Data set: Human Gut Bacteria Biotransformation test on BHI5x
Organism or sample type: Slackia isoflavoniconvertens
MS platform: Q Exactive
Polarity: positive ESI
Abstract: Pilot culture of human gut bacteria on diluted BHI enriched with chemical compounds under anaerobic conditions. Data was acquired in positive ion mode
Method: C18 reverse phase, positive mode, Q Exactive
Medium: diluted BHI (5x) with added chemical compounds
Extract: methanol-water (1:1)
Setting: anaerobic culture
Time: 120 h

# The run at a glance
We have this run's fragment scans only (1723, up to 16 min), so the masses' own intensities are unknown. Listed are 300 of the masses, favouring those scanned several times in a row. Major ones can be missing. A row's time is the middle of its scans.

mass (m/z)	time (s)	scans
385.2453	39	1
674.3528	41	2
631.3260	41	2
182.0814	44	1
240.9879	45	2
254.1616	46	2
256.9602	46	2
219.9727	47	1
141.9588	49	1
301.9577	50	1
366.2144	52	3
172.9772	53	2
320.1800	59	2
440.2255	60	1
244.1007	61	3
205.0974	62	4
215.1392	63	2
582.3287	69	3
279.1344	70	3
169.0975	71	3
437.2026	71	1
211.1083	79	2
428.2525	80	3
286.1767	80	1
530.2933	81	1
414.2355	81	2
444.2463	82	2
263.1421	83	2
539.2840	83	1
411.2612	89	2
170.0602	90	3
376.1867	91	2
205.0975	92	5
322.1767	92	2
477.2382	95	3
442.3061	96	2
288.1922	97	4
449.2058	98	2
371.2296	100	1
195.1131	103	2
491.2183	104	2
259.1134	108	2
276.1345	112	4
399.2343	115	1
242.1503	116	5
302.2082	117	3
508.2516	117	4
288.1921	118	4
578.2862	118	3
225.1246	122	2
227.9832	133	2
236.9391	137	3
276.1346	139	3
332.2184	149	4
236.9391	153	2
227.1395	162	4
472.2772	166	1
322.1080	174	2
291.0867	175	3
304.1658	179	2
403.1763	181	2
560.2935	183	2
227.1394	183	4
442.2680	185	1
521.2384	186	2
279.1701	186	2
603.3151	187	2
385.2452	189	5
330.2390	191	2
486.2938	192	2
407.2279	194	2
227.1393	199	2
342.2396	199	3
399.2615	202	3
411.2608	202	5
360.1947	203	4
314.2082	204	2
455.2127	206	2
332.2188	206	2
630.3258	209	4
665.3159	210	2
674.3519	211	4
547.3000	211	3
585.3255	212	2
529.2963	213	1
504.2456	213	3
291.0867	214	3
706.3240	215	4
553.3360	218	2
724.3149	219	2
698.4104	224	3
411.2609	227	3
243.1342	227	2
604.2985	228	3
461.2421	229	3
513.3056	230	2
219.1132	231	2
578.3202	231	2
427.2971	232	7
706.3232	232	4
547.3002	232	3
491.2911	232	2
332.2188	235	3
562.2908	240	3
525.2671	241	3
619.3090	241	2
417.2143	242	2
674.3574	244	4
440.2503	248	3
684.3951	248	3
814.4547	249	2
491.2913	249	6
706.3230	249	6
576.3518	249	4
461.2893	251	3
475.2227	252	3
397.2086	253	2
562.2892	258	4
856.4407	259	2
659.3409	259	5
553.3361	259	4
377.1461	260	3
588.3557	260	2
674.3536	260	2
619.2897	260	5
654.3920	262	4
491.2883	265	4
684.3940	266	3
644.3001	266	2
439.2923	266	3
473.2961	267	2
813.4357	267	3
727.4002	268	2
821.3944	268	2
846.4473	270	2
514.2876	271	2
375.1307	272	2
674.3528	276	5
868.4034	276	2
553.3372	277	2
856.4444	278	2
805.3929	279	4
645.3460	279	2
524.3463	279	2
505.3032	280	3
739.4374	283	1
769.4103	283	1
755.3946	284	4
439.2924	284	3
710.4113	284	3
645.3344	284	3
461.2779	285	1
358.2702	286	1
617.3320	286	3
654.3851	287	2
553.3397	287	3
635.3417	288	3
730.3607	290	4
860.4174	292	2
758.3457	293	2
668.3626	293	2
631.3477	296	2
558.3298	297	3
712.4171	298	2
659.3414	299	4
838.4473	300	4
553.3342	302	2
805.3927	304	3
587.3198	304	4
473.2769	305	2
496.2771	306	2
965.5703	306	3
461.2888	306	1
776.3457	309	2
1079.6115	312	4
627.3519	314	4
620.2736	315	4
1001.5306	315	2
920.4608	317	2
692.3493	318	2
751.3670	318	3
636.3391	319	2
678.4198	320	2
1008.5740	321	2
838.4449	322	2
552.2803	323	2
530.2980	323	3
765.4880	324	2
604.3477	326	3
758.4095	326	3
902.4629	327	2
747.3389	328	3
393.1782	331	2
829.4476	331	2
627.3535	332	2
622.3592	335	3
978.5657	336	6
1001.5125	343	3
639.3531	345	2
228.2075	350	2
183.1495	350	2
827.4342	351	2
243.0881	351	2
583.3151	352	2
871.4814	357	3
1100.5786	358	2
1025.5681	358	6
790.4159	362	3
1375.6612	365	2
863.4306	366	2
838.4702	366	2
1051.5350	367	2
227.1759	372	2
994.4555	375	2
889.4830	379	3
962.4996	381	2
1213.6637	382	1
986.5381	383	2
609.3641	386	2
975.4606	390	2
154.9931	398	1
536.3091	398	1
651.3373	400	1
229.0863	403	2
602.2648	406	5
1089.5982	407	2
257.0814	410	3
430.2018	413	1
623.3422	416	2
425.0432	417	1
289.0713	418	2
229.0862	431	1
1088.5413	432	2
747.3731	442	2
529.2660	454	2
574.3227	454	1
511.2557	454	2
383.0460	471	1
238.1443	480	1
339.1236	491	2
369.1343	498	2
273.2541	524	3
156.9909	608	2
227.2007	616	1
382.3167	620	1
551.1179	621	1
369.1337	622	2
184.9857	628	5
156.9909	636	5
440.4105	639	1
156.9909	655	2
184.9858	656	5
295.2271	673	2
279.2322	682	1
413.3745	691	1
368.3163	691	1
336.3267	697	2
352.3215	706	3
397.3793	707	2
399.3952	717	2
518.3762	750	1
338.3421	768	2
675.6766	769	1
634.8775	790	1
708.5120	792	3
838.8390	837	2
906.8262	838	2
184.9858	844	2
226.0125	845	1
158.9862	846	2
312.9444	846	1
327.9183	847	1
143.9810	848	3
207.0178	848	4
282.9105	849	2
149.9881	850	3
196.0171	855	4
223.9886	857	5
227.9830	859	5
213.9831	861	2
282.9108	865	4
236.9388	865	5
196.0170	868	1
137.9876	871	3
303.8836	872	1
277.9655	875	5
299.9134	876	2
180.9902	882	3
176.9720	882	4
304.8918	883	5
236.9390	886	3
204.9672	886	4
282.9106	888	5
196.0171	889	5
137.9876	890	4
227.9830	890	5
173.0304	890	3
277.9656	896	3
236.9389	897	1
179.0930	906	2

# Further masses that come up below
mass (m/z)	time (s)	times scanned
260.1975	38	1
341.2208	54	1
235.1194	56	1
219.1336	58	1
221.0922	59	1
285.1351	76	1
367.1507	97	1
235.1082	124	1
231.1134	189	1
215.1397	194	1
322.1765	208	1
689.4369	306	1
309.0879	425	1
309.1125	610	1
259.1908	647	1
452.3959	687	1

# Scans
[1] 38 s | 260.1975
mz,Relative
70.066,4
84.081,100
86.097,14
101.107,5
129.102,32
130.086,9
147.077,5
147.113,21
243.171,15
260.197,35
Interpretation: [M+H]+ of C12H25N3O3; a weak lead is H-Lys-Leu-OH, CC(C)CC(NC(=O)C(N)CCCCN)C(=O)O or something close to it. (p = 0.57). Likely class: Carboxylic acids and derivatives.
Assigned peaks:
- m/z 70.066 C4H8N+
- m/z 84.081 C5H10N+
- m/z 86.097 C5H12N+
- m/z 101.107 C5H13N2+
- m/z 129.102 C6H13N2O+
- m/z 130.086 C6H12NO2+
- m/z 147.077 C5H11N2O3+
- m/z 147.113 C6H15N2O2+
- m/z 243.171 C12H23N2O3+
- m/z 260.197 precursor

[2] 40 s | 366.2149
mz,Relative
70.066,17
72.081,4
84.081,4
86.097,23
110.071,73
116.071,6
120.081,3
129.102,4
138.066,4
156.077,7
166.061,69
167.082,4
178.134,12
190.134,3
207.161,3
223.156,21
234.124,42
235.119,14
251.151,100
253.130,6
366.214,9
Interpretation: [M+H]+ of C17H27N5O4; a weak lead is CC(C)CC(N)C(=O)NC(Cc1cnc[nH]1)C(=O)N1CCCC1C(=O)O or something close to it. (p = 0.53).
Assigned peaks:
- m/z 70.066 C4H8N+
- m/z 72.081 C4H10N+
- m/z 86.097 C5H12N+
- m/z 110.071 C5H8N3+
- m/z 116.071 C5H10NO2+
- m/z 156.077 C6H10N3O2+
- m/z 166.061 C7H8N3O2+
- m/z 167.082 C8H11N2O2+
- m/z 178.134 C10H16N3+
- m/z 223.156 C11H19N4O+
- m/z 234.124 C12H16N3O2+
- m/z 235.119 C11H15N4O2+
- m/z 251.151 C12H19N4O2+
- m/z 253.130 C11H17N4O3+
- m/z 366.214 precursor
Possible structures for C17H27N5O4 [M+H]+ (probability):
- 39% CC(C)CC(N)C(=O)NC(Cc1cnc[nH]1)C(=O)N1CCCC1C(=O)O
- 17% CCC(C)C(N)C(=O)NC(Cc1cnc[nH]1)C(=O)N1CCCC1C(=O)O
- 44% other

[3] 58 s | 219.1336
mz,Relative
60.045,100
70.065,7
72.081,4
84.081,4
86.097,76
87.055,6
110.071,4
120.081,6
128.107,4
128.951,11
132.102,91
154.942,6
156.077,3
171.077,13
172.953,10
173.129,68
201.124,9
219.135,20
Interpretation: Serylleucine, C9H18N2O4, [M+H]+, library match (level 2). SMILES CC(C)CC(NC(=O)C(N)CO)C(=O)O Ambiguous: Ser-Ile (CCC(C)C(NC(=O)C(N)CO)C(=O)O) fits too. Belongs to Organic acids and derivatives / Carboxylic acids and derivatives.
Assigned peaks:
- m/z 60.045 C2H6NO+
- m/z 70.065 C4H8N+
- m/z 72.081 C4H10N+
- m/z 86.097 C5H12N+
- m/z 87.055 C3H7N2O+
- m/z 128.107 C7H14NO+
- m/z 132.102 C6H14NO2+
- m/z 173.129 C8H17N2O2+
- m/z 201.124 C9H17N2O3+
- m/z 219.135 precursor

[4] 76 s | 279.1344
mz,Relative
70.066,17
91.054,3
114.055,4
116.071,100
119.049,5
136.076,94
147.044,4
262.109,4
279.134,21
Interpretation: Putatively tyrosyl-proline (C14H18N2O4, [M+H]+): NC(Cc1ccc(O)cc1)C(=O)N1CCCC1C(=O)O. Class: Organic acids and derivatives / Carboxylic acids and derivatives.
Assigned peaks:
- m/z 70.066 C4H8N+ pyrrolinium (proline/pyrrolidine immonium)
- m/z 91.054 C7H7+ benzyl/tropylium
- m/z 114.055 C5H8NO2+ from *N1CCCC1C(=O)O
- m/z 116.071 C5H10NO2+ from *N1CCCC1C(=O)O
- m/z 119.049 C8H7O+
- m/z 136.076 C8H10NO+ tyrosine immonium
- m/z 147.044 C9H7O2+
- m/z 279.134 precursor

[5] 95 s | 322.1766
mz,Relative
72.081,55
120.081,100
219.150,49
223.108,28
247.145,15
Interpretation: [M+H]+ of C16H23N3O4; probably Val-Phe-Gly, CC(C)C(N)C(=O)NC(Cc1ccccc1)C(=O)NCC(=O)O or a near isomer. (p = 0.73). Likely class: Polypeptides.
Assigned peaks:
- m/z 72.081 C4H10N+
- m/z 120.081 C8H10N+
- m/z 219.150 C13H19N2O+
- m/z 223.108 C11H15N2O3+
- m/z 247.145 C14H19N2O2+

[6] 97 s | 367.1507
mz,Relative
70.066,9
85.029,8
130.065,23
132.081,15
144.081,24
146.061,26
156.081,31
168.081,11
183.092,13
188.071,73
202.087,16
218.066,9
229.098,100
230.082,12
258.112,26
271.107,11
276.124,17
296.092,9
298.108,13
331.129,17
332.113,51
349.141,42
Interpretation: Formula C17H22N2O7, ion [M+H]+. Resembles 1-beta-D-Glucopyranosyl-L-tryptophan (NC(Cc1cn(C2OC(CO)C(O)C(O)C2O)c2ccccc12)C(=O)O) but not peak for peak; possibly an isomer. Belongs to Nucleosides, nucleotides, and analogues > Nucleoside and nucleotide analogues.
Assigned peaks:
- m/z 85.029 C4H5O2+
- m/z 130.065 C9H8N+
- m/z 132.081 C9H10N+
- m/z 144.081 C10H10N+
- m/z 146.061 C9H8NO+
- m/z 156.081 C11H10N+
- m/z 168.081 C12H10N+
- m/z 183.092 C12H11N2+
- m/z 188.071 C11H10NO2+
- m/z 202.087 C12H12NO2+
- m/z 218.066 C8H12NO6+
- m/z 229.098 C13H13N2O2+
- m/z 230.082 C13H12NO3+
- m/z 258.112 C15H16NO3+
- m/z 276.124 C15H18NO4+
- m/z 332.113 C17H18NO6+

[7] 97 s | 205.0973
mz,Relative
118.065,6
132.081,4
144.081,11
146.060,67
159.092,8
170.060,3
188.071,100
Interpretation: Neutral formula C11H12N2O2 ([M+H]+); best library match Tryptophan, SMILES NC(Cc1c[nH]c2ccccc12)C(=O)O. Ambiguous: O=C(O)CNCc1c[nH]c2ccccc12 fits too. (Indoles and derivatives).
Assigned peaks:
- m/z 118.065 C8H8N+
- m/z 132.081 C9H10N+
- m/z 144.081 C10H10N+
- m/z 146.060 C9H8NO+
- m/z 159.092 C10H11N2+
- m/z 170.060 C11H8NO+
- m/z 188.071 C11H10NO2+

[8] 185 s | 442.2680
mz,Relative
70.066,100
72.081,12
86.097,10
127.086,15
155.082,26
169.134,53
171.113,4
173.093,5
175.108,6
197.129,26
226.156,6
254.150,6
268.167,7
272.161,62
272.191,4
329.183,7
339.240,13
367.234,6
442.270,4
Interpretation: [M+H]+ of C20H35N5O6; a weak lead is CCC(C)C(N)C(=O)N1CCCC1C(=O)NCC(=O)NC(C(=O)NCC(=O)O)C(C)C or something close to it. (p = 0.51). Likely class: Polypeptides.
Assigned peaks:
- m/z 70.066 C4H8N+
- m/z 72.081 C4H10N+
- m/z 86.097 C5H12N+
- m/z 127.086 C6H11N2O+
- m/z 155.082 C7H11N2O2+
- m/z 169.134 C9H17N2O+
- m/z 173.093 C7H13N2O3+
- m/z 175.108 C7H15N2O3+
- m/z 197.129 C10H17N2O2+
- m/z 226.156 C11H20N3O2+
- m/z 254.150 C12H20N3O3+
- m/z 268.167 C13H22N3O3+
- m/z 272.161 C12H22N3O4+
- m/z 329.183 C14H25N4O5+
- m/z 339.240 C17H31N4O3+
- m/z 367.234 C18H31N4O4+
- m/z 442.270 precursor

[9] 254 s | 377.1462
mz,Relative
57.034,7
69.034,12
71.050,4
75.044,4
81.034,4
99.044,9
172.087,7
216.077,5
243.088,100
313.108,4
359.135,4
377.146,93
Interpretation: [M+H]+, C17H20N4O6, c1c(C)c(C)cc2nc3c(O)nc(=O)nc-3n(CC(O)C(O)C(O)CO)c12, Riboflavin [level 2] A positional isomer or stereoisomer could give the same spectrum. Belongs to Pteridines and derivatives.
Assigned peaks:
- m/z 57.034 C3H5O+
- m/z 69.034 C4H5O+
- m/z 71.050 C4H7O+
- m/z 75.044 C3H7O2+
- m/z 81.034 C5H5O+
- m/z 99.044 C5H7O2+
- m/z 172.087 C10H10N3+
- m/z 216.077 C11H10N3O2+
- m/z 243.088 C12H11N4O2+ from *n1c2nc(=O)nc(O)c-2nc2cc(C)c(C)cc21
- m/z 359.135 C17H19N4O5+
- m/z 377.146 precursor

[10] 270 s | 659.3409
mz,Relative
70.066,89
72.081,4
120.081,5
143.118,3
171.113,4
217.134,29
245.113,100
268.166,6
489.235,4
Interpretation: [M+H]+ of C32H46N6O9; a weak lead is CC(NC(=O)C(N)C(C)C)C(=O)N1CCCC1C(=O)NC(Cc1ccccc1)C(=O)N1CCCC1C(=O)NC(CCC(=O)O)C(=O)O or something close to it. (p = 0.65). Likely class: Carboxylic acids and derivatives.
Assigned peaks:
- m/z 70.066 C4H8N+
- m/z 72.081 C4H10N+
- m/z 120.081 C8H10N+
- m/z 171.113 C8H15N2O2+
- m/z 217.134 C13H17N2O+
- m/z 245.113 C10H17N2O5+
- m/z 268.166 C13H22N3O3+

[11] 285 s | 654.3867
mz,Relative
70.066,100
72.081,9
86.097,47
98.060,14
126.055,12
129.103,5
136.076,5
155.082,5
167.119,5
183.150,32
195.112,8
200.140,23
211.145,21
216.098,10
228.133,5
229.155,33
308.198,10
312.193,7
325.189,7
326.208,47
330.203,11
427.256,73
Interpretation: [M+H]+ of C30H51N7O9; a weak lead is CCC(C)C(NC(=O)C(N)CC(N)=O)C(=O)N1CCCC1C(=O)N1CCCC1C(=O)NC(CC(C)C)C(=O)NC(C(=O)O)C(C)O or something close to it. (p = 0.51). Likely class: Polypeptides.
Assigned peaks:
- m/z 70.066 C4H8N+
- m/z 72.081 C4H10N+
- m/z 86.097 C5H12N+
- m/z 98.060 C5H8NO+
- m/z 126.055 C6H8NO2+
- m/z 129.103 C6H13N2O+
- m/z 136.076 C8H10NO+
- m/z 155.082 C7H11N2O2+
- m/z 167.119 C9H15N2O+
- m/z 183.150 C10H19N2O+
- m/z 195.112 C10H15N2O2+
- m/z 200.140 C9H18N3O2+
- m/z 211.145 C11H19N2O2+
- m/z 216.098 C8H14N3O4+
- m/z 229.155 C11H21N2O3+
- m/z 308.198 C16H26N3O3+
- m/z 427.256 C20H35N4O6+

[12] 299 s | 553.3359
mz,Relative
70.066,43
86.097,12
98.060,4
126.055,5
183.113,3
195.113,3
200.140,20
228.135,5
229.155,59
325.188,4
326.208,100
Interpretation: [M+H]+ of C26H44N6O7; a weak lead is CCC(C)C(NC(=O)C(N)CC(N)=O)C(=O)N1CCCC1C(=O)N1CCCC1C(=O)NC(CC(C)C)C(=O)O or something close to it. (p = 0.52). Likely class: Polypeptides. This scan alone may not settle the call.
Assigned peaks:
- m/z 70.066 C4H8N+
- m/z 86.097 C5H12N+
- m/z 98.060 C5H8NO+
- m/z 126.055 C6H8NO2+
- m/z 200.140 C9H18N3O2+
- m/z 228.135 C10H18N3O3+
- m/z 229.155 C11H21N2O3+
- m/z 326.208 C16H28N3O4+

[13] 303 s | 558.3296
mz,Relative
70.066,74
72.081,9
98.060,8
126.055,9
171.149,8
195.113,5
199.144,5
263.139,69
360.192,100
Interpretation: [M+H]+ of C29H43N5O6; probably CC(C)C(N)C(=O)NC(C(=O)N1CCCC1C(=O)N1CCCC1C(=O)NC(Cc1ccccc1)C(=O)O)C(C)C or a near isomer. (p = 0.78). Likely class: Polypeptides.
Assigned peaks:
- m/z 70.066 C4H8N+
- m/z 72.081 C4H10N+
- m/z 98.060 C5H8NO+
- m/z 126.055 C6H8NO2+
- m/z 171.149 C9H19N2O+
- m/z 195.113 C10H15N2O2+
- m/z 199.144 C10H19N2O2+
- m/z 263.139 C14H19N2O3+
- m/z 360.192 C19H26N3O4+

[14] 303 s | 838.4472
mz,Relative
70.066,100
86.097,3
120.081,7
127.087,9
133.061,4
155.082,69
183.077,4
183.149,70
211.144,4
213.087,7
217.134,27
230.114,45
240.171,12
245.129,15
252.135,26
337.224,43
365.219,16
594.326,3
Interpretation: [M+H]+ of C41H59N9O10; a weak lead is CCC(C)C(NC(=O)C1CCCN1C(=O)CNC(=O)C1CCCN1C(=O)C(Cc1ccccc1)NC(=O)C1CCCN1)C(=O)N1CCCC1C(=O)NC(CC(N)=O)C(=O)O or something close to it. (p = 0.51). Likely class: Peptidomimetics.
Assigned peaks:
- m/z 70.066 C4H8N+
- m/z 120.081 C8H10N+
- m/z 127.087 C6H11N2O+
- m/z 155.082 C7H11N2O2+
- m/z 183.149 C10H19N2O+
- m/z 211.144 C11H19N2O2+
- m/z 213.087 C9H13N2O4+
- m/z 217.134 C13H17N2O+
- m/z 230.114 C9H16N3O4+
- m/z 240.171 C12H22N3O2+
- m/z 245.129 C14H17N2O2+
- m/z 252.135 C12H18N3O3+
- m/z 337.224 C17H29N4O3+
Possible structures for C41H59N9O10 [M+H]+ (probability):
- 42% CCC(C)C(NC(=O)C1CCCN1C(=O)CNC(=O)C1CCCN1C(=O)C(Cc1ccccc1)NC(=O)C1CCCN1)C(=O)N1CCCC1C(=O)NC(CC(N)=O)C(=O)O
- 3% CC(C)CC(NC(=O)C1CCCN1C(=O)CNC(=O)C1CCCN1C(=O)C(Cc1ccccc1)NC(=O)C1CCCN1)C(=O)N1CCCC1C(=O)NC(CC(N)=O)C(=O)O (in silico)
- 55% other

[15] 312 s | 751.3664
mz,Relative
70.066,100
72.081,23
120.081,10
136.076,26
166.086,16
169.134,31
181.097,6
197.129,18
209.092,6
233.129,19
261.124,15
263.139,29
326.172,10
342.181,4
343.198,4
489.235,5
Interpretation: [M+H]+ of C38H50N6O10; a weak lead is CC(C)C(NC(=O)C1CCCN1C(=O)C(N)Cc1ccc(O)cc1)C(=O)NC(CCC(=O)O)C(=O)N1CCCC1C(=O)NC(Cc1ccccc1)C(=O)O or something close to it. (p = 0.63). Likely class: Carboxylic acids and derivatives.
Assigned peaks:
- m/z 70.066 C4H8N+
- m/z 72.081 C4H10N+
- m/z 120.081 C8H10N+
- m/z 136.076 C8H10NO+
- m/z 166.086 C9H12NO2+
- m/z 169.134 C9H17N2O+
- m/z 181.097 C9H13N2O2+
- m/z 197.129 C10H17N2O2+
- m/z 209.092 C10H13N2O3+
- m/z 233.129 C13H17N2O2+
- m/z 261.124 C14H17N2O3+
- m/z 263.139 C14H19N2O3+
- m/z 326.172 C15H24N3O5+
- m/z 489.235 C24H33N4O7+

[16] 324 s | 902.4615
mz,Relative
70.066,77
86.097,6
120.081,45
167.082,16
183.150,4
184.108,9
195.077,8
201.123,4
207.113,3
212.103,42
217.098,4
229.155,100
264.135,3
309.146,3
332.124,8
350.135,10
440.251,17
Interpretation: [M+H]+ of C42H63N9O13; a weak lead is CCC(C)C(NC(=O)C1CCCN1C(=O)C(CC(N)=O)NC(=O)C1CCCN1C(=O)C(NC(=O)C(CC(=O)O)NC(=O)C(CO)NC(=O)C(N)Cc1ccccc1)C(C)CC)C(=O)O or something close to it. (p = 0.51). Likely class: Peptidomimetics.
Assigned peaks:
- m/z 70.066 C4H8N+
- m/z 86.097 C5H12N+
- m/z 120.081 C8H10N+
- m/z 167.082 C8H11N2O2+
- m/z 184.108 C8H14N3O2+
- m/z 195.077 C9H11N2O3+
- m/z 201.123 C9H17N2O3+
- m/z 212.103 C9H14N3O3+
- m/z 229.155 C11H21N2O3+
- m/z 332.124 C16H18N3O5+
Possible structures for C42H63N9O13 [M+H]+ (probability):
- 28% CCC(C)C(NC(=O)C1CCCN1C(=O)C(CC(N)=O)NC(=O)C1CCCN1C(=O)C(NC(=O)C(CC(=O)O)NC(=O)C(CO)NC(=O)C(N)Cc1ccccc1)C(C)CC)C(=O)O
- 3% CCC(C)C(NC(=O)C(CC(=O)O)NC(=O)C(CO)NC(=O)C(N)Cc1ccccc1)C(=O)N1CCCC1C(=O)NC(CC(N)=O)C(=O)N1CCCC1C(=O)NC(CC(C)C)C(=O)O (in silico)
- 69% other

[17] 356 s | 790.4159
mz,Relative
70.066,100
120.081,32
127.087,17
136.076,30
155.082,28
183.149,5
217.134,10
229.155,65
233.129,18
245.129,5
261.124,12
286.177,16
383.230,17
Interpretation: [M+H]+ of C41H55N7O9; a weak lead is CCC(C)C(NC(=O)C1CCCN1C(=O)CNC(=O)C1CCCN1C(=O)C(Cc1ccccc1)NC(=O)C1CCCN1C(=O)C(N)Cc1ccc(O)cc1)C(=O)O or something close to it. (p = 0.70).
Assigned peaks:
- m/z 70.066 C4H8N+
- m/z 120.081 C8H10N+
- m/z 127.087 C6H11N2O+
- m/z 136.076 C8H10NO+
- m/z 155.082 C7H11N2O2+
- m/z 183.149 C10H19N2O+
- m/z 217.134 C13H17N2O+
- m/z 229.155 C11H21N2O3+
- m/z 233.129 C13H17N2O2+
- m/z 245.129 C14H17N2O2+
- m/z 261.124 C14H17N2O3+
- m/z 286.177 C13H24N3O4+
- m/z 383.230 C18H31N4O5+

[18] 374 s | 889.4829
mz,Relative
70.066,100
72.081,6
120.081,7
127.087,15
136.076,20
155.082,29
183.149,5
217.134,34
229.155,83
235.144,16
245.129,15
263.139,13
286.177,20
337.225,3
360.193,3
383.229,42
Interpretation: [M+H]+ of C46H64N8O10; a weak lead is CCC(C)C(NC(=O)C1CCCN1C(=O)CNC(=O)C1CCCN1C(=O)C(Cc1ccccc1)NC(=O)C1CCCN1C(=O)C(Cc1ccc(O)cc1)NC(=O)C(N)C(C)C)C(=O)O or something close to it. (p = 0.52). Likely class: Carboxylic acids and derivatives.
Assigned peaks:
- m/z 70.066 C4H8N+
- m/z 72.081 C4H10N+
- m/z 120.081 C8H10N+
- m/z 127.087 C6H11N2O+
- m/z 136.076 C8H10NO+
- m/z 155.082 C7H11N2O2+
- m/z 183.149 C10H19N2O+
- m/z 217.134 C13H17N2O+
- m/z 229.155 C11H21N2O3+
- m/z 235.144 C13H19N2O2+
- m/z 245.129 C14H17N2O2+
- m/z 263.139 C14H19N2O3+
- m/z 286.177 C13H24N3O4+
Possible structures for C46H64N8O10 [M+H]+ (probability):
- 23% CCC(C)C(NC(=O)C1CCCN1C(=O)CNC(=O)C1CCCN1C(=O)C(Cc1ccccc1)NC(=O)C1CCCN1C(=O)C(Cc1ccc(O)cc1)NC(=O)C(N)C(C)C)C(=O)O
- 3% CCC(C)C(NC(=O)C1CCCN1C(=O)CNC(=O)C1CCCN1C(=O)C(Cc1ccccc1)NC(=O)C1CCCN1C(=O)C(NC(=O)C(N)Cc1ccc(O)cc1)C(C)C)C(=O)O (in silico)
- 74% other

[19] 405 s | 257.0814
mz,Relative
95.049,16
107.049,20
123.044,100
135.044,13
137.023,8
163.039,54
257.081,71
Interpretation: Dihydrodaidzein, C15H12O4, [M+H]+, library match (level 2). SMILES c1cc(C2COc3cc(O)ccc3C2=O)ccc1O. Compound class: Isoflavonoids.
Assigned peaks:
- m/z 95.049 C6H7O+ from *c1ccc(O)cc1
- m/z 107.049 C7H7O+
- m/z 123.044 C7H7O2+
- m/z 135.044 C8H7O2+
- m/z 137.023 C7H5O3+
- m/z 163.039 C9H7O3+ from *C1COc2cc(O)ccc2C1=O
- m/z 257.081 precursor

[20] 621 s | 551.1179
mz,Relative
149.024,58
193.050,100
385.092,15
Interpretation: Likely O=C(O)c1ccc(C(=O)OCCOC(=O)c2ccc(C(=O)OCCOC(=O)c3ccc(C(=O)O)cc3)cc2)cc1 (C28H22O12, [M+H]+). (p = 0.74). Likely class: Carboxylic acids and derivatives.
Assigned peaks:
- m/z 149.024 C8H5O3+ from *C(=O)c1ccc(C(=O)O)cc1
- m/z 193.050 C10H9O4+ from *CCOC(=O)c1ccc(C(=O)O)cc1
- m/z 385.092 C20H17O8+ from *CCOC(=O)c1ccc(C(=O)OCCOC(=O)c2ccc(C(=O)O)cc2)cc1
Possible structures for C28H22O12 [M+H]+ (probability):
- 74% O=C(O)c1ccc(C(=O)OCCOC(=O)c2ccc(C(=O)OCCOC(=O)c3ccc(C(=O)O)cc3)cc2)cc1
- 26% other

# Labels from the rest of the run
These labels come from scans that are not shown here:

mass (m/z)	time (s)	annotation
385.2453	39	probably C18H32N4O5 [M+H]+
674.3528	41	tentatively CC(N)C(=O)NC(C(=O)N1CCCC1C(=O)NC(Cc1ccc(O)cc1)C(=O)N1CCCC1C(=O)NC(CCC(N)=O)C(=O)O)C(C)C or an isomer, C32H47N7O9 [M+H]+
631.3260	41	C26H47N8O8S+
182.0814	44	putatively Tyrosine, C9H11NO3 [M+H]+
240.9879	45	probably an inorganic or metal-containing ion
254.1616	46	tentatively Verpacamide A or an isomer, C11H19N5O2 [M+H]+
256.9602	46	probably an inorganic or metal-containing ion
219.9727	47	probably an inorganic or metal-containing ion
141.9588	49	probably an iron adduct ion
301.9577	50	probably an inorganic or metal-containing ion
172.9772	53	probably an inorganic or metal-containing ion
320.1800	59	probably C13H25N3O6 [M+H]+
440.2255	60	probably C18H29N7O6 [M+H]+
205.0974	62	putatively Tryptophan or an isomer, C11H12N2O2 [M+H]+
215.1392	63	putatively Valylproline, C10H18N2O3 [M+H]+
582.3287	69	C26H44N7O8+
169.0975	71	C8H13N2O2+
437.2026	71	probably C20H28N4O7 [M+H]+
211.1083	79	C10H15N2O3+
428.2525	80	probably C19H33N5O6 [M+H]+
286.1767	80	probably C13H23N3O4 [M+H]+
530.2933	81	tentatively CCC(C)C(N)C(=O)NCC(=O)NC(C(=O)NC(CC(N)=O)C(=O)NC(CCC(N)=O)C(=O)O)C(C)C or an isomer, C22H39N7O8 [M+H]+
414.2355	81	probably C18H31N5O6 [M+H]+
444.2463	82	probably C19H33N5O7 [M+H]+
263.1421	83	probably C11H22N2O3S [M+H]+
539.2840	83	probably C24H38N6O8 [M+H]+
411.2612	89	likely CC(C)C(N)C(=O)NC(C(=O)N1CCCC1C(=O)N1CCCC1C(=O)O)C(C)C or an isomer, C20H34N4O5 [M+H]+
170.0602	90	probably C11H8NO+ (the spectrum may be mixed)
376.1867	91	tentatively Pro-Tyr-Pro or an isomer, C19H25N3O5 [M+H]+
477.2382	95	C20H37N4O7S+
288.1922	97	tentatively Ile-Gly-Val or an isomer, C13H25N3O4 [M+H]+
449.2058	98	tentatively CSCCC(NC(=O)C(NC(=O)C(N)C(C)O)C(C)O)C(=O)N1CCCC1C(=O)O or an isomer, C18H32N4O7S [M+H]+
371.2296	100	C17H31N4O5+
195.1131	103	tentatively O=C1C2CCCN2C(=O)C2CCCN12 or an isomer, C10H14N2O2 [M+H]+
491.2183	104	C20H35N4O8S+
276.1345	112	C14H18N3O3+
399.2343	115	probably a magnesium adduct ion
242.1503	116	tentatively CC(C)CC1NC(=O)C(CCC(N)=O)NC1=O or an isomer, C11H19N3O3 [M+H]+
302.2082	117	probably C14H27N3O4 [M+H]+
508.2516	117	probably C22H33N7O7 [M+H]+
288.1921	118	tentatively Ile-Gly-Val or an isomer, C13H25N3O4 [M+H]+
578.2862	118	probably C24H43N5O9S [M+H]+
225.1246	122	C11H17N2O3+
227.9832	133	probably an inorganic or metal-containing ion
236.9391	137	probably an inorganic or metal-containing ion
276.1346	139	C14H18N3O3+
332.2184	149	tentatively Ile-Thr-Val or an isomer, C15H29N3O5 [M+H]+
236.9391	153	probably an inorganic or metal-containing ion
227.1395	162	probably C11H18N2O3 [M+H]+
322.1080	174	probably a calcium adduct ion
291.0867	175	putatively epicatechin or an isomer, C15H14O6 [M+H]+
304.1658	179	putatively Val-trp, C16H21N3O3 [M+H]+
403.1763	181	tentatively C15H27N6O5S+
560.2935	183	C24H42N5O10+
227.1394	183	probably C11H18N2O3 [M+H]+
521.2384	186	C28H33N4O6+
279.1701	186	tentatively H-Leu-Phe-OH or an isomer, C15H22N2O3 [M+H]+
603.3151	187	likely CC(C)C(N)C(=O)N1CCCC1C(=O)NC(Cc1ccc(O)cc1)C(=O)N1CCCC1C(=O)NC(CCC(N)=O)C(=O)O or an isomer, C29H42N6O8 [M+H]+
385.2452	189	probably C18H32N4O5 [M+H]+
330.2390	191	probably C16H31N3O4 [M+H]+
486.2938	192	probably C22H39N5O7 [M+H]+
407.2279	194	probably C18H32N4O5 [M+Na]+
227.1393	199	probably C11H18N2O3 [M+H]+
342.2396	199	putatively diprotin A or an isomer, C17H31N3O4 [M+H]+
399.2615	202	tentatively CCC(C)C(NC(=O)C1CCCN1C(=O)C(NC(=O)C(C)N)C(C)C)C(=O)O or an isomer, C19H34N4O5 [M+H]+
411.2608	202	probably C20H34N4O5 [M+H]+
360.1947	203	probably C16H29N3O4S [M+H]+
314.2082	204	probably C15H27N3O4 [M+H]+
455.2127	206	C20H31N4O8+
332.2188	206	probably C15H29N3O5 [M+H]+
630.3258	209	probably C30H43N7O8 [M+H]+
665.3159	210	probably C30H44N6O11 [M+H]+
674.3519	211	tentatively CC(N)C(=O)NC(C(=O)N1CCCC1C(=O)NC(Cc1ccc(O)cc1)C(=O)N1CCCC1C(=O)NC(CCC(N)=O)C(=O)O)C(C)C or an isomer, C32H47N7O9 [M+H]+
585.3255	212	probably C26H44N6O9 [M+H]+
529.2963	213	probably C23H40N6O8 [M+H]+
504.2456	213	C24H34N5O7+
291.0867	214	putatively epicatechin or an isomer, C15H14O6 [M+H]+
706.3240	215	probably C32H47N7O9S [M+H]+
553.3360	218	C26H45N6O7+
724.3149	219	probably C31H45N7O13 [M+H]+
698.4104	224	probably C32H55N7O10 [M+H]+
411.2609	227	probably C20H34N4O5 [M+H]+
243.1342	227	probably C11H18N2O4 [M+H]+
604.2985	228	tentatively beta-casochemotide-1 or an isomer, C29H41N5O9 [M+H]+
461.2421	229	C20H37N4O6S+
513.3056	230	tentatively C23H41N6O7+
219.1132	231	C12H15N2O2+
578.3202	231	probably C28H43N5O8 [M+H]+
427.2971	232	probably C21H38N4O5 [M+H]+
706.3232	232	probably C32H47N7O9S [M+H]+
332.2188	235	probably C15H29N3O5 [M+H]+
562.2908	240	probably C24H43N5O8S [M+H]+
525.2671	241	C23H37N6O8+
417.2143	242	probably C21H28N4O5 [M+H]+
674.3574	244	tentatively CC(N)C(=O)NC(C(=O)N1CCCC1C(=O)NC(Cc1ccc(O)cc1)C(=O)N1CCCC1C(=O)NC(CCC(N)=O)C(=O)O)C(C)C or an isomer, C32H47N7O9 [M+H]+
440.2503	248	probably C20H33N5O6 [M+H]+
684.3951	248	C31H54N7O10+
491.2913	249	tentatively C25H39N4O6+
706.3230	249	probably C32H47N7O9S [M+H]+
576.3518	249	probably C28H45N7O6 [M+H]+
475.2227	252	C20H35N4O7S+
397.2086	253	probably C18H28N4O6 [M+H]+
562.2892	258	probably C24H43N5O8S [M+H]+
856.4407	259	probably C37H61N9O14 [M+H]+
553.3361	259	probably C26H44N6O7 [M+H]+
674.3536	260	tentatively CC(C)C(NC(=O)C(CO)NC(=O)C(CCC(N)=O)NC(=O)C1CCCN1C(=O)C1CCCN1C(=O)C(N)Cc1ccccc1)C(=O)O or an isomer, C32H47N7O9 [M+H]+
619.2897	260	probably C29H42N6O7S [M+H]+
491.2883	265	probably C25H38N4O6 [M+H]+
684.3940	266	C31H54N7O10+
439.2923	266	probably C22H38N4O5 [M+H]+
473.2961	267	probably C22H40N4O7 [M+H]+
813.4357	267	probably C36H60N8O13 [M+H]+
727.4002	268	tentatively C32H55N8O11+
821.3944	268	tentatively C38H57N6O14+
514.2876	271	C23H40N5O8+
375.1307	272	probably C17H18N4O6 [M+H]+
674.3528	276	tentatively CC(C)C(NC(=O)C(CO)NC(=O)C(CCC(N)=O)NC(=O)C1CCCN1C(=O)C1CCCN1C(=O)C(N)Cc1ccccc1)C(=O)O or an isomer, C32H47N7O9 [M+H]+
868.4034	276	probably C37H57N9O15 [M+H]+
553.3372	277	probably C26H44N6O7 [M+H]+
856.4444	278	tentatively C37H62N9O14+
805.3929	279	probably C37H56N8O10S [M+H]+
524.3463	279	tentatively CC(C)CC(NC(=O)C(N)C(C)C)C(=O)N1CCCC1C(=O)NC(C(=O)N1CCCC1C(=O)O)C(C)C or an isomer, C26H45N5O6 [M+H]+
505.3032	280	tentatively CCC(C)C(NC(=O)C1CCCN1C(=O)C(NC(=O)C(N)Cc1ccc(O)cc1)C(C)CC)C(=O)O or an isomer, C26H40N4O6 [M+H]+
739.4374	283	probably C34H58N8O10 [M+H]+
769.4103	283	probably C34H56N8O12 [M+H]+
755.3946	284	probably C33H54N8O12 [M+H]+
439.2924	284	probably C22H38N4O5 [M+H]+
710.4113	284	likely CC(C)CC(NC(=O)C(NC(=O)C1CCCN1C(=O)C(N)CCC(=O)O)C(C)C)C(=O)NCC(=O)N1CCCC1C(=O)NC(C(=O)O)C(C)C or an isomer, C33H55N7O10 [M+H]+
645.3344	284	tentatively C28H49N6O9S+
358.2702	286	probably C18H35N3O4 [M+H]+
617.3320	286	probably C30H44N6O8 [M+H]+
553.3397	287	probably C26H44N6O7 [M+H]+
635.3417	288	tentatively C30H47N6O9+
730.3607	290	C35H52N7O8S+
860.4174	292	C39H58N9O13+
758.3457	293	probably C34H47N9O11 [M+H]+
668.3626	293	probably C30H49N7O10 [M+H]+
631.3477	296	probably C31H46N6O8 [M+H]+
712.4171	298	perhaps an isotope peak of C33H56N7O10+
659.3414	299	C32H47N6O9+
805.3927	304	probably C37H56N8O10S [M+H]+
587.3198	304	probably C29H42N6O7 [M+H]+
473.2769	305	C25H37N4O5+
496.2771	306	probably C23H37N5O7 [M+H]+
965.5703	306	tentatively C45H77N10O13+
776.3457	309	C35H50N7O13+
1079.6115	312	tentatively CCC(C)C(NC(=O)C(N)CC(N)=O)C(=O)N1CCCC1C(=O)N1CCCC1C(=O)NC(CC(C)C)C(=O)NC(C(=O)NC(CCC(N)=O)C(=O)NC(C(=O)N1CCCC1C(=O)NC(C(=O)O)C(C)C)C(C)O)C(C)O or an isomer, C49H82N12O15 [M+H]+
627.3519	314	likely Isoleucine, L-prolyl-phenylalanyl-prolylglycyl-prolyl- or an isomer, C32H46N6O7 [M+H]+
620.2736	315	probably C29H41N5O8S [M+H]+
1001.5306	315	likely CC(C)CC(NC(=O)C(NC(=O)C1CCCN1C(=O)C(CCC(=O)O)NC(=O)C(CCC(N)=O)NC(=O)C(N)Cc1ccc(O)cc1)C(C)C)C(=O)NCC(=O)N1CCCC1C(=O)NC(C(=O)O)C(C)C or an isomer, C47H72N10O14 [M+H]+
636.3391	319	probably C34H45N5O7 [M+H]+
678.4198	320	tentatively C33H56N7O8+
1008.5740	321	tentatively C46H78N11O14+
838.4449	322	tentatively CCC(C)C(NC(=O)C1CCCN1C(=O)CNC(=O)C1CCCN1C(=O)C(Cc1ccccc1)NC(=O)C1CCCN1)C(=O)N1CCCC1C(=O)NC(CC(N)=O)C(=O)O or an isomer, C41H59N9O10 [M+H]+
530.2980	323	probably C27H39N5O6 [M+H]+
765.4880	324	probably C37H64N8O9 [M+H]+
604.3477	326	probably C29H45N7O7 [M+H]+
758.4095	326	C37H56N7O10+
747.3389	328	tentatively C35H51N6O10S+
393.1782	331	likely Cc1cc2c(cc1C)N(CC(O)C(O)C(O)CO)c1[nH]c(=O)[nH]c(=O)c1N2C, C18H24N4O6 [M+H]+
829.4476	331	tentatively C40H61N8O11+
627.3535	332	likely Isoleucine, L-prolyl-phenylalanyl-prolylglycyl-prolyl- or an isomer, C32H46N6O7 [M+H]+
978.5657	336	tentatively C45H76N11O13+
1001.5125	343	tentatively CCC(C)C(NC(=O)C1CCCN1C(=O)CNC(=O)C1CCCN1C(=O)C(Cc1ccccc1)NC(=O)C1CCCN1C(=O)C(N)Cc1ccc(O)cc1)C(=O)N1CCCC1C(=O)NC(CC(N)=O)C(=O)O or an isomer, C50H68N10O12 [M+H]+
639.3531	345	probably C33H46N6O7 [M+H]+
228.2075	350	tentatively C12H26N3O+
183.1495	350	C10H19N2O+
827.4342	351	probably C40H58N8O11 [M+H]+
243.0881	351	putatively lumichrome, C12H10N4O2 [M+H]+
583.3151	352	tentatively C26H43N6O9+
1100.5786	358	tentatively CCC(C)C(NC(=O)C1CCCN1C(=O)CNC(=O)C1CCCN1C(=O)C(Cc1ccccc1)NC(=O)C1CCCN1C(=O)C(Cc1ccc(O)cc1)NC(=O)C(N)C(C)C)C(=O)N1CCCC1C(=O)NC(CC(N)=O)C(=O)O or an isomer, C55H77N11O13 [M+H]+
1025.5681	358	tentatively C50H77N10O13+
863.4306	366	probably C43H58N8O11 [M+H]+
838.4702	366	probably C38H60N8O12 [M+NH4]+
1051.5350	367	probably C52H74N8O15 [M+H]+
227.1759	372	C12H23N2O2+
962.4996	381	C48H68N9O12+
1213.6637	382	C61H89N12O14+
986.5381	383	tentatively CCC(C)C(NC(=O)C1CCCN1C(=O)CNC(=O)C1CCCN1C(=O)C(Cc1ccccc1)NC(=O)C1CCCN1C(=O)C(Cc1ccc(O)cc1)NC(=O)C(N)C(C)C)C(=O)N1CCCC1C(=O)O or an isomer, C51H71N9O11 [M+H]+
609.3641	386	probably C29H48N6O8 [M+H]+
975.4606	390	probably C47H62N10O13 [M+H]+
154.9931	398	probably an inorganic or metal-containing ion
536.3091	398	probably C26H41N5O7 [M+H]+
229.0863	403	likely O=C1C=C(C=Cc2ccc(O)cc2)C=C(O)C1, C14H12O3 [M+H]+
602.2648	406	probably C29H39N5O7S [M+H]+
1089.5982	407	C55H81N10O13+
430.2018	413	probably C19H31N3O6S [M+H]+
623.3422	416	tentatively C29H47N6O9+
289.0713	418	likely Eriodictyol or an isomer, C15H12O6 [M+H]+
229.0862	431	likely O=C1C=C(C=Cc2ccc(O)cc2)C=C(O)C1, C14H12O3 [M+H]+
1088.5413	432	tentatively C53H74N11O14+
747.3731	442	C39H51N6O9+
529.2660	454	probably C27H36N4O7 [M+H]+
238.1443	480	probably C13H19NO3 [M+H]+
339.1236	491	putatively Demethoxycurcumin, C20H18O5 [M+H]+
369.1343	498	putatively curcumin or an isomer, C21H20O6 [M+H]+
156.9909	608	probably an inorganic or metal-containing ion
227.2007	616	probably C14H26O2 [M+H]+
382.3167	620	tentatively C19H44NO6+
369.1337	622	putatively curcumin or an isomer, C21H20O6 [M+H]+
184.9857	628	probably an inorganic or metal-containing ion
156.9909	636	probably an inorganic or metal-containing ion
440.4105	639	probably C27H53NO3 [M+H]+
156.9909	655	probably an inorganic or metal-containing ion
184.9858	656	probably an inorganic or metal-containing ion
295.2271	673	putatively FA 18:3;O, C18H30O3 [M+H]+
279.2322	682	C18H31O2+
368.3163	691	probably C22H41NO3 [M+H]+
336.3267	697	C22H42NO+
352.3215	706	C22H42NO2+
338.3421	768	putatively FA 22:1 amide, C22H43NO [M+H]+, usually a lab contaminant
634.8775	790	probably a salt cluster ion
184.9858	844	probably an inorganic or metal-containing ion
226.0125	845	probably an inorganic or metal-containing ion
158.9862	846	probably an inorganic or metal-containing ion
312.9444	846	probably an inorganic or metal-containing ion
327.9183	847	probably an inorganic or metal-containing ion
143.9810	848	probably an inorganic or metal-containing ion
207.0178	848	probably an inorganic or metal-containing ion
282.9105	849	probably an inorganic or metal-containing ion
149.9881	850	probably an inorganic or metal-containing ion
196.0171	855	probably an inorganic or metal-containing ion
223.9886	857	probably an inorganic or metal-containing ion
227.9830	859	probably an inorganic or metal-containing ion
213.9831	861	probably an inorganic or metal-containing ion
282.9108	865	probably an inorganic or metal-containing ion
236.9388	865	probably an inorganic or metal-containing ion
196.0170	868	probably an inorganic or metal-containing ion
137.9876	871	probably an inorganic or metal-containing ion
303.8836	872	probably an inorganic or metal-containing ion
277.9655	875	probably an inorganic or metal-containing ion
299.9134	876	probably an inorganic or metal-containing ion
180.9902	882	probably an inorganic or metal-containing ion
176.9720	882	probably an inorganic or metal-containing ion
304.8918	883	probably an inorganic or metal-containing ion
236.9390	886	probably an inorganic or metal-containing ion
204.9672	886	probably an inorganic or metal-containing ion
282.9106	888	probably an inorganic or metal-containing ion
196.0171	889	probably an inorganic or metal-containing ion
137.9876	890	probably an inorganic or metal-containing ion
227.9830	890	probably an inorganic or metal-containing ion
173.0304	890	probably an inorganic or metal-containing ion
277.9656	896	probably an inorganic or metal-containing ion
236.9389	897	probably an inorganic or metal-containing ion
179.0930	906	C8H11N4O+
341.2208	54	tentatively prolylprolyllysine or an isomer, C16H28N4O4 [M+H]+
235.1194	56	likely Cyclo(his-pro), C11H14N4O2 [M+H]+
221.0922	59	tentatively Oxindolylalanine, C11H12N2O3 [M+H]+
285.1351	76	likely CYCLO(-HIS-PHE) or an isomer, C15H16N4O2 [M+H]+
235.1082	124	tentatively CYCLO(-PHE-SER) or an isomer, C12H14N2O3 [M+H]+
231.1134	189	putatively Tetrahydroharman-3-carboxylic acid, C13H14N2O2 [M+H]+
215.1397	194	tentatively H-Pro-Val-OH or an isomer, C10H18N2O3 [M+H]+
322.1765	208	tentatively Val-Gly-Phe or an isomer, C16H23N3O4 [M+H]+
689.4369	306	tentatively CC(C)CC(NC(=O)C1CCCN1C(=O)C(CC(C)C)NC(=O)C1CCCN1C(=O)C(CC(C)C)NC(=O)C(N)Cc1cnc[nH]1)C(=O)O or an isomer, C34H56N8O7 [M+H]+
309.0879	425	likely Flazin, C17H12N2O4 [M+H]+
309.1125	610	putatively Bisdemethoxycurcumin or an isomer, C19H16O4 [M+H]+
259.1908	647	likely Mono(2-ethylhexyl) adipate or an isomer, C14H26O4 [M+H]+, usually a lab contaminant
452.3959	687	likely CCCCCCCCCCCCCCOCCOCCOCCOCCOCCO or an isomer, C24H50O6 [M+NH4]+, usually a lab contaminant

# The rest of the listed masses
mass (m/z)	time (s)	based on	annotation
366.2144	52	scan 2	tentatively CC(C)CC(N)C(=O)NC(Cc1cnc[nH]1)C(=O)N1CCCC1C(=O)O or an isomer, C17H27N5O4 [M+H]+
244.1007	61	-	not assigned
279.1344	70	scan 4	putatively tyrosyl-proline, C14H18N2O4 [M+H]+
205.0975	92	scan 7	putatively Tryptophan or an isomer, C11H12N2O2 [M+H]+
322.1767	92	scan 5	likely Val-Phe-Gly or an isomer, C16H23N3O4 [M+H]+
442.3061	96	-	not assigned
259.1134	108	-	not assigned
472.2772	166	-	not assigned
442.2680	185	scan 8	tentatively CCC(C)C(N)C(=O)N1CCCC1C(=O)NCC(=O)NC(C(=O)NCC(=O)O)C(C)C or an isomer, C20H35N5O6 [M+H]+
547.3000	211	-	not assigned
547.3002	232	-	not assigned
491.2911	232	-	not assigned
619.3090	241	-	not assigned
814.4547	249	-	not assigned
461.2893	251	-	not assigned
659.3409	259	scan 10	tentatively CC(NC(=O)C(N)C(C)C)C(=O)N1CCCC1C(=O)NC(Cc1ccccc1)C(=O)N1CCCC1C(=O)NC(CCC(=O)O)C(=O)O or an isomer, C32H46N6O9 [M+H]+
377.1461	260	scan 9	putatively Riboflavin, C17H20N4O6 [M+H]+
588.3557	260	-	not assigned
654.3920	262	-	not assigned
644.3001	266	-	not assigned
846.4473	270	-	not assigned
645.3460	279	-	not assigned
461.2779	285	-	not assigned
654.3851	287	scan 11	tentatively CCC(C)C(NC(=O)C(N)CC(N)=O)C(=O)N1CCCC1C(=O)N1CCCC1C(=O)NC(CC(C)C)C(=O)NC(C(=O)O)C(C)O or an isomer, C30H51N7O9 [M+H]+
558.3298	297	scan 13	likely CC(C)C(N)C(=O)NC(C(=O)N1CCCC1C(=O)N1CCCC1C(=O)NC(Cc1ccccc1)C(=O)O)C(C)C or an isomer, C29H43N5O6 [M+H]+
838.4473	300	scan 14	tentatively CCC(C)C(NC(=O)C1CCCN1C(=O)CNC(=O)C1CCCN1C(=O)C(Cc1ccccc1)NC(=O)C1CCCN1)C(=O)N1CCCC1C(=O)NC(CC(N)=O)C(=O)O or an isomer, C41H59N9O10 [M+H]+
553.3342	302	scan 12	tentatively CCC(C)C(NC(=O)C(N)CC(N)=O)C(=O)N1CCCC1C(=O)N1CCCC1C(=O)NC(CC(C)C)C(=O)O or an isomer, C26H44N6O7 [M+H]+
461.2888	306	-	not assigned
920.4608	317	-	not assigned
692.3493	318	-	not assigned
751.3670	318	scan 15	tentatively CC(C)C(NC(=O)C1CCCN1C(=O)C(N)Cc1ccc(O)cc1)C(=O)NC(CCC(=O)O)C(=O)N1CCCC1C(=O)NC(Cc1ccccc1)C(=O)O or an isomer, C38H50N6O10 [M+H]+
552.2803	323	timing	probably [M+Na]+ of the molecule that gives 530.2980 (C27H39N5O6)
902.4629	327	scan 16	tentatively CCC(C)C(NC(=O)C1CCCN1C(=O)C(CC(N)=O)NC(=O)C1CCCN1C(=O)C(NC(=O)C(CC(=O)O)NC(=O)C(CO)NC(=O)C(N)Cc1ccccc1)C(C)CC)C(=O)O or an isomer, C42H63N9O13 [M+H]+
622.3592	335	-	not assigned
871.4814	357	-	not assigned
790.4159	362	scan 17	tentatively CCC(C)C(NC(=O)C1CCCN1C(=O)CNC(=O)C1CCCN1C(=O)C(Cc1ccccc1)NC(=O)C1CCCN1C(=O)C(N)Cc1ccc(O)cc1)C(=O)O or an isomer, C41H55N7O9 [M+H]+
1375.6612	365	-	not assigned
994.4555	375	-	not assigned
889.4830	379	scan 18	tentatively CCC(C)C(NC(=O)C1CCCN1C(=O)CNC(=O)C1CCCN1C(=O)C(Cc1ccccc1)NC(=O)C1CCCN1C(=O)C(Cc1ccc(O)cc1)NC(=O)C(N)C(C)C)C(=O)O or an isomer, C46H64N8O10 [M+H]+
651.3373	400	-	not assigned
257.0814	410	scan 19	putatively Dihydrodaidzein, C15H12O4 [M+H]+
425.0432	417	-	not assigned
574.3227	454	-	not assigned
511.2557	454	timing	probably [M+H-H2O]+ of the molecule that gives 529.2660 (C27H36N4O7)
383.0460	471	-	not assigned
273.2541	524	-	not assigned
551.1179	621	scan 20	likely O=C(O)c1ccc(C(=O)OCCOC(=O)c2ccc(C(=O)OCCOC(=O)c3ccc(C(=O)O)cc3)cc2)cc1, C28H22O12 [M+H]+, usually a lab contaminant
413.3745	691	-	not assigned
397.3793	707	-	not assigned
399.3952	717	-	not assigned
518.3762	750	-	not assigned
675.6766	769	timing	probably [2M+H]+ of the molecule that gives 338.3421 (putatively FA 22:1 amide), usually a lab contaminant
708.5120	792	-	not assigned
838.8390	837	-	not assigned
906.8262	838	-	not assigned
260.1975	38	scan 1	tentatively H-Lys-Leu-OH or an isomer, C12H25N3O3 [M+H]+
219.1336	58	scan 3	putatively Serylleucine or an isomer, C9H18N2O4 [M+H]+
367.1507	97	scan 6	tentatively 1-beta-D-Glucopyranosyl-L-tryptophan or an isomer, C17H22N2O7 [M+H]+

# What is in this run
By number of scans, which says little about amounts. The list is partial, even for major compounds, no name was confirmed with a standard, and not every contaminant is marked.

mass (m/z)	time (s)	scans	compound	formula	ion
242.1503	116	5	tentatively CC(C)CC1NC(=O)C(CCC(N)=O)NC1=O or an isomer	C11H19N3O3	[M+H]+
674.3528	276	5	tentatively CC(C)C(NC(=O)C(CO)NC(=O)C(CCC(N)=O)NC(=O)C1CCCN1C(=O)C1CCCN1C(=O)C(N)Cc1ccccc1)C(=O)O or an isomer	C32H47N7O9	[M+H]+
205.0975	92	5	putatively Tryptophan or an isomer	C11H12N2O2	[M+H]+
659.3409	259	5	tentatively CC(NC(=O)C(N)C(C)C)C(=O)N1CCCC1C(=O)NC(Cc1ccccc1)C(=O)N1CCCC1C(=O)NC(CCC(=O)O)C(=O)O or an isomer	C32H46N6O9	[M+H]+
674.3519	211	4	tentatively CC(N)C(=O)NC(C(=O)N1CCCC1C(=O)NC(Cc1ccc(O)cc1)C(=O)N1CCCC1C(=O)NC(CCC(N)=O)C(=O)O)C(C)C or an isomer	C32H47N7O9	[M+H]+
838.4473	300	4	tentatively CCC(C)C(NC(=O)C1CCCN1C(=O)CNC(=O)C1CCCN1C(=O)C(Cc1ccccc1)NC(=O)C1CCCN1)C(=O)N1CCCC1C(=O)NC(CC(N)=O)C(=O)O or an isomer	C41H59N9O10	[M+H]+
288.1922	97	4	tentatively Ile-Gly-Val or an isomer	C13H25N3O4	[M+H]+
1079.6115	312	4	tentatively CCC(C)C(NC(=O)C(N)CC(N)=O)C(=O)N1CCCC1C(=O)N1CCCC1C(=O)NC(CC(C)C)C(=O)NC(C(=O)NC(CCC(N)=O)C(=O)NC(C(=O)N1CCCC1C(=O)NC(C(=O)O)C(C)C)C(C)O)C(C)O or an isomer	C49H82N12O15	[M+H]+
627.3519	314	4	likely Isoleucine, L-prolyl-phenylalanyl-prolylglycyl-prolyl- or an isomer	C32H46N6O7	[M+H]+
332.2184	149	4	tentatively Ile-Thr-Val or an isomer	C15H29N3O5	[M+H]+
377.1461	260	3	putatively Riboflavin	C17H20N4O6	[M+H]+
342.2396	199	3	putatively diprotin A or an isomer	C17H31N3O4	[M+H]+
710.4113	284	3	likely CC(C)CC(NC(=O)C(NC(=O)C1CCCN1C(=O)C(N)CCC(=O)O)C(C)C)C(=O)NCC(=O)N1CCCC1C(=O)NC(C(=O)O)C(C)C or an isomer	C33H55N7O10	[M+H]+
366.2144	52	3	tentatively CC(C)CC(N)C(=O)NC(Cc1cnc[nH]1)C(=O)N1CCCC1C(=O)O or an isomer	C17H27N5O4	[M+H]+
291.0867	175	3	putatively epicatechin or an isomer	C15H14O6	[M+H]+
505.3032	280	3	tentatively CCC(C)C(NC(=O)C1CCCN1C(=O)C(NC(=O)C(N)Cc1ccc(O)cc1)C(C)CC)C(=O)O or an isomer	C26H40N4O6	[M+H]+
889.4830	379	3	tentatively CCC(C)C(NC(=O)C1CCCN1C(=O)CNC(=O)C1CCCN1C(=O)C(Cc1ccccc1)NC(=O)C1CCCN1C(=O)C(Cc1ccc(O)cc1)NC(=O)C(N)C(C)C)C(=O)O or an isomer	C46H64N8O10	[M+H]+
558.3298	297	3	likely CC(C)C(N)C(=O)NC(C(=O)N1CCCC1C(=O)N1CCCC1C(=O)NC(Cc1ccccc1)C(=O)O)C(C)C or an isomer	C29H43N5O6	[M+H]+
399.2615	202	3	tentatively CCC(C)C(NC(=O)C1CCCN1C(=O)C(NC(=O)C(C)N)C(C)C)C(=O)O or an isomer	C19H34N4O5	[M+H]+
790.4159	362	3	tentatively CCC(C)C(NC(=O)C1CCCN1C(=O)CNC(=O)C1CCCN1C(=O)C(Cc1ccccc1)NC(=O)C1CCCN1C(=O)C(N)Cc1ccc(O)cc1)C(=O)O or an isomer	C41H55N7O9	[M+H]+
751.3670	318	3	tentatively CC(C)C(NC(=O)C1CCCN1C(=O)C(N)Cc1ccc(O)cc1)C(=O)NC(CCC(=O)O)C(=O)N1CCCC1C(=O)NC(Cc1ccccc1)C(=O)O or an isomer	C38H50N6O10	[M+H]+
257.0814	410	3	putatively Dihydrodaidzein	C15H12O4	[M+H]+
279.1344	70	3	putatively tyrosyl-proline	C14H18N2O4	[M+H]+
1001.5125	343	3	tentatively CCC(C)C(NC(=O)C1CCCN1C(=O)CNC(=O)C1CCCN1C(=O)C(Cc1ccccc1)NC(=O)C1CCCN1C(=O)C(N)Cc1ccc(O)cc1)C(=O)N1CCCC1C(=O)NC(CC(N)=O)C(=O)O or an isomer	C50H68N10O12	[M+H]+
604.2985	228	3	tentatively beta-casochemotide-1 or an isomer	C29H41N5O9	[M+H]+
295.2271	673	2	putatively FA 18:3;O	C18H30O3	[M+H]+
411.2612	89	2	likely CC(C)C(N)C(=O)NC(C(=O)N1CCCC1C(=O)N1CCCC1C(=O)O)C(C)C or an isomer	C20H34N4O5	[M+H]+
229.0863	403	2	likely O=C1C=C(C=Cc2ccc(O)cc2)C=C(O)C1	C14H12O3	[M+H]+
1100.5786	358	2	tentatively CCC(C)C(NC(=O)C1CCCN1C(=O)CNC(=O)C1CCCN1C(=O)C(Cc1ccccc1)NC(=O)C1CCCN1C(=O)C(Cc1ccc(O)cc1)NC(=O)C(N)C(C)C)C(=O)N1CCCC1C(=O)NC(CC(N)=O)C(=O)O or an isomer	C55H77N11O13	[M+H]+
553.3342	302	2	tentatively CCC(C)C(NC(=O)C(N)CC(N)=O)C(=O)N1CCCC1C(=O)N1CCCC1C(=O)NC(CC(C)C)C(=O)O or an isomer	C26H44N6O7	[M+H]+
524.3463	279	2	tentatively CC(C)CC(NC(=O)C(N)C(C)C)C(=O)N1CCCC1C(=O)NC(C(=O)N1CCCC1C(=O)O)C(C)C or an isomer	C26H45N5O6	[M+H]+
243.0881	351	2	putatively lumichrome	C12H10N4O2	[M+H]+
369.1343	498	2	putatively curcumin or an isomer	C21H20O6	[M+H]+
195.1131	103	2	tentatively O=C1C2CCCN2C(=O)C2CCCN12 or an isomer	C10H14N2O2	[M+H]+
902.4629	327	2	tentatively CCC(C)C(NC(=O)C1CCCN1C(=O)C(CC(N)=O)NC(=O)C1CCCN1C(=O)C(NC(=O)C(CC(=O)O)NC(=O)C(CO)NC(=O)C(N)Cc1ccccc1)C(C)CC)C(=O)O or an isomer	C42H63N9O13	[M+H]+
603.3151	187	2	likely CC(C)C(N)C(=O)N1CCCC1C(=O)NC(Cc1ccc(O)cc1)C(=O)N1CCCC1C(=O)NC(CCC(N)=O)C(=O)O or an isomer	C29H42N6O8	[M+H]+
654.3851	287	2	tentatively CCC(C)C(NC(=O)C(N)CC(N)=O)C(=O)N1CCCC1C(=O)N1CCCC1C(=O)NC(CC(C)C)C(=O)NC(C(=O)O)C(C)O or an isomer	C30H51N7O9	[M+H]+
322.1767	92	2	likely Val-Phe-Gly or an isomer	C16H23N3O4	[M+H]+
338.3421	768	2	putatively FA 22:1 amide, usually a lab contaminant	C22H43NO	[M+H]+
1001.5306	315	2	likely CC(C)CC(NC(=O)C(NC(=O)C1CCCN1C(=O)C(CCC(=O)O)NC(=O)C(CCC(N)=O)NC(=O)C(N)Cc1ccc(O)cc1)C(C)C)C(=O)NCC(=O)N1CCCC1C(=O)NC(C(=O)O)C(C)C or an isomer	C47H72N10O14	[M+H]+
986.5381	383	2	tentatively CCC(C)C(NC(=O)C1CCCN1C(=O)CNC(=O)C1CCCN1C(=O)C(Cc1ccccc1)NC(=O)C1CCCN1C(=O)C(Cc1ccc(O)cc1)NC(=O)C(N)C(C)C)C(=O)N1CCCC1C(=O)O or an isomer	C51H71N9O11	[M+H]+
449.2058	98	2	tentatively CSCCC(NC(=O)C(NC(=O)C(N)C(C)O)C(C)O)C(=O)N1CCCC1C(=O)O or an isomer	C18H32N4O7S	[M+H]+
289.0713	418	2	likely Eriodictyol or an isomer	C15H12O6	[M+H]+
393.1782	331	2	likely Cc1cc2c(cc1C)N(CC(O)C(O)C(O)CO)c1[nH]c(=O)[nH]c(=O)c1N2C	C18H24N4O6	[M+H]+
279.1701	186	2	tentatively H-Leu-Phe-OH or an isomer	C15H22N2O3	[M+H]+
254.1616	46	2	tentatively Verpacamide A or an isomer	C11H19N5O2	[M+H]+
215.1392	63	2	putatively Valylproline	C10H18N2O3	[M+H]+
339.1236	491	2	putatively Demethoxycurcumin	C20H18O5	[M+H]+
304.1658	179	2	putatively Val-trp	C16H21N3O3	[M+H]+
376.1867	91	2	tentatively Pro-Tyr-Pro or an isomer	C19H25N3O5	[M+H]+
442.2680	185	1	tentatively CCC(C)C(N)C(=O)N1CCCC1C(=O)NCC(=O)NC(C(=O)NCC(=O)O)C(C)C or an isomer	C20H35N5O6	[M+H]+
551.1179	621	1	likely O=C(O)c1ccc(C(=O)OCCOC(=O)c2ccc(C(=O)OCCOC(=O)c3ccc(C(=O)O)cc3)cc2)cc1, usually a lab contaminant	C28H22O12	[M+H]+
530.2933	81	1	tentatively CCC(C)C(N)C(=O)NCC(=O)NC(C(=O)NC(CC(N)=O)C(=O)NC(CCC(N)=O)C(=O)O)C(C)C or an isomer	C22H39N7O8	[M+H]+
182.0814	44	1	putatively Tyrosine	C9H11NO3	[M+H]+
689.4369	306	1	tentatively CC(C)CC(NC(=O)C1CCCN1C(=O)C(CC(C)C)NC(=O)C1CCCN1C(=O)C(CC(C)C)NC(=O)C(N)Cc1cnc[nH]1)C(=O)O or an isomer	C34H56N8O7	[M+H]+
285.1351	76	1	likely CYCLO(-HIS-PHE) or an isomer	C15H16N4O2	[M+H]+
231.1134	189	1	putatively Tetrahydroharman-3-carboxylic acid	C13H14N2O2	[M+H]+
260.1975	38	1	tentatively H-Lys-Leu-OH or an isomer	C12H25N3O3	[M+H]+
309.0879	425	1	likely Flazin	C17H12N2O4	[M+H]+
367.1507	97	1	tentatively 1-beta-D-Glucopyranosyl-L-tryptophan or an isomer	C17H22N2O7	[M+H]+
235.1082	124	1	tentatively CYCLO(-PHE-SER) or an isomer	C12H14N2O3	[M+H]+
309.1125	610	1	putatively Bisdemethoxycurcumin or an isomer	C19H16O4	[M+H]+
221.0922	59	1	tentatively Oxindolylalanine	C11H12N2O3	[M+H]+
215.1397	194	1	tentatively H-Pro-Val-OH or an isomer	C10H18N2O3	[M+H]+
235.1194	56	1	likely Cyclo(his-pro)	C11H14N4O2	[M+H]+
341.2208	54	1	tentatively prolylprolyllysine or an isomer	C16H28N4O4	[M+H]+
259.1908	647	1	likely Mono(2-ethylhexyl) adipate or an isomer, usually a lab contaminant	C14H26O4	[M+H]+
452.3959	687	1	likely CCCCCCCCCCCCCCOCCOCCOCCOCCOCCO or an isomer, usually a lab contaminant	C24H50O6	[M+NH4]+
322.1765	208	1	tentatively Val-Gly-Phe or an isomer	C16H23N3O4	[M+H]+
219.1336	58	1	putatively Serylleucine or an isomer	C9H18N2O4	[M+H]+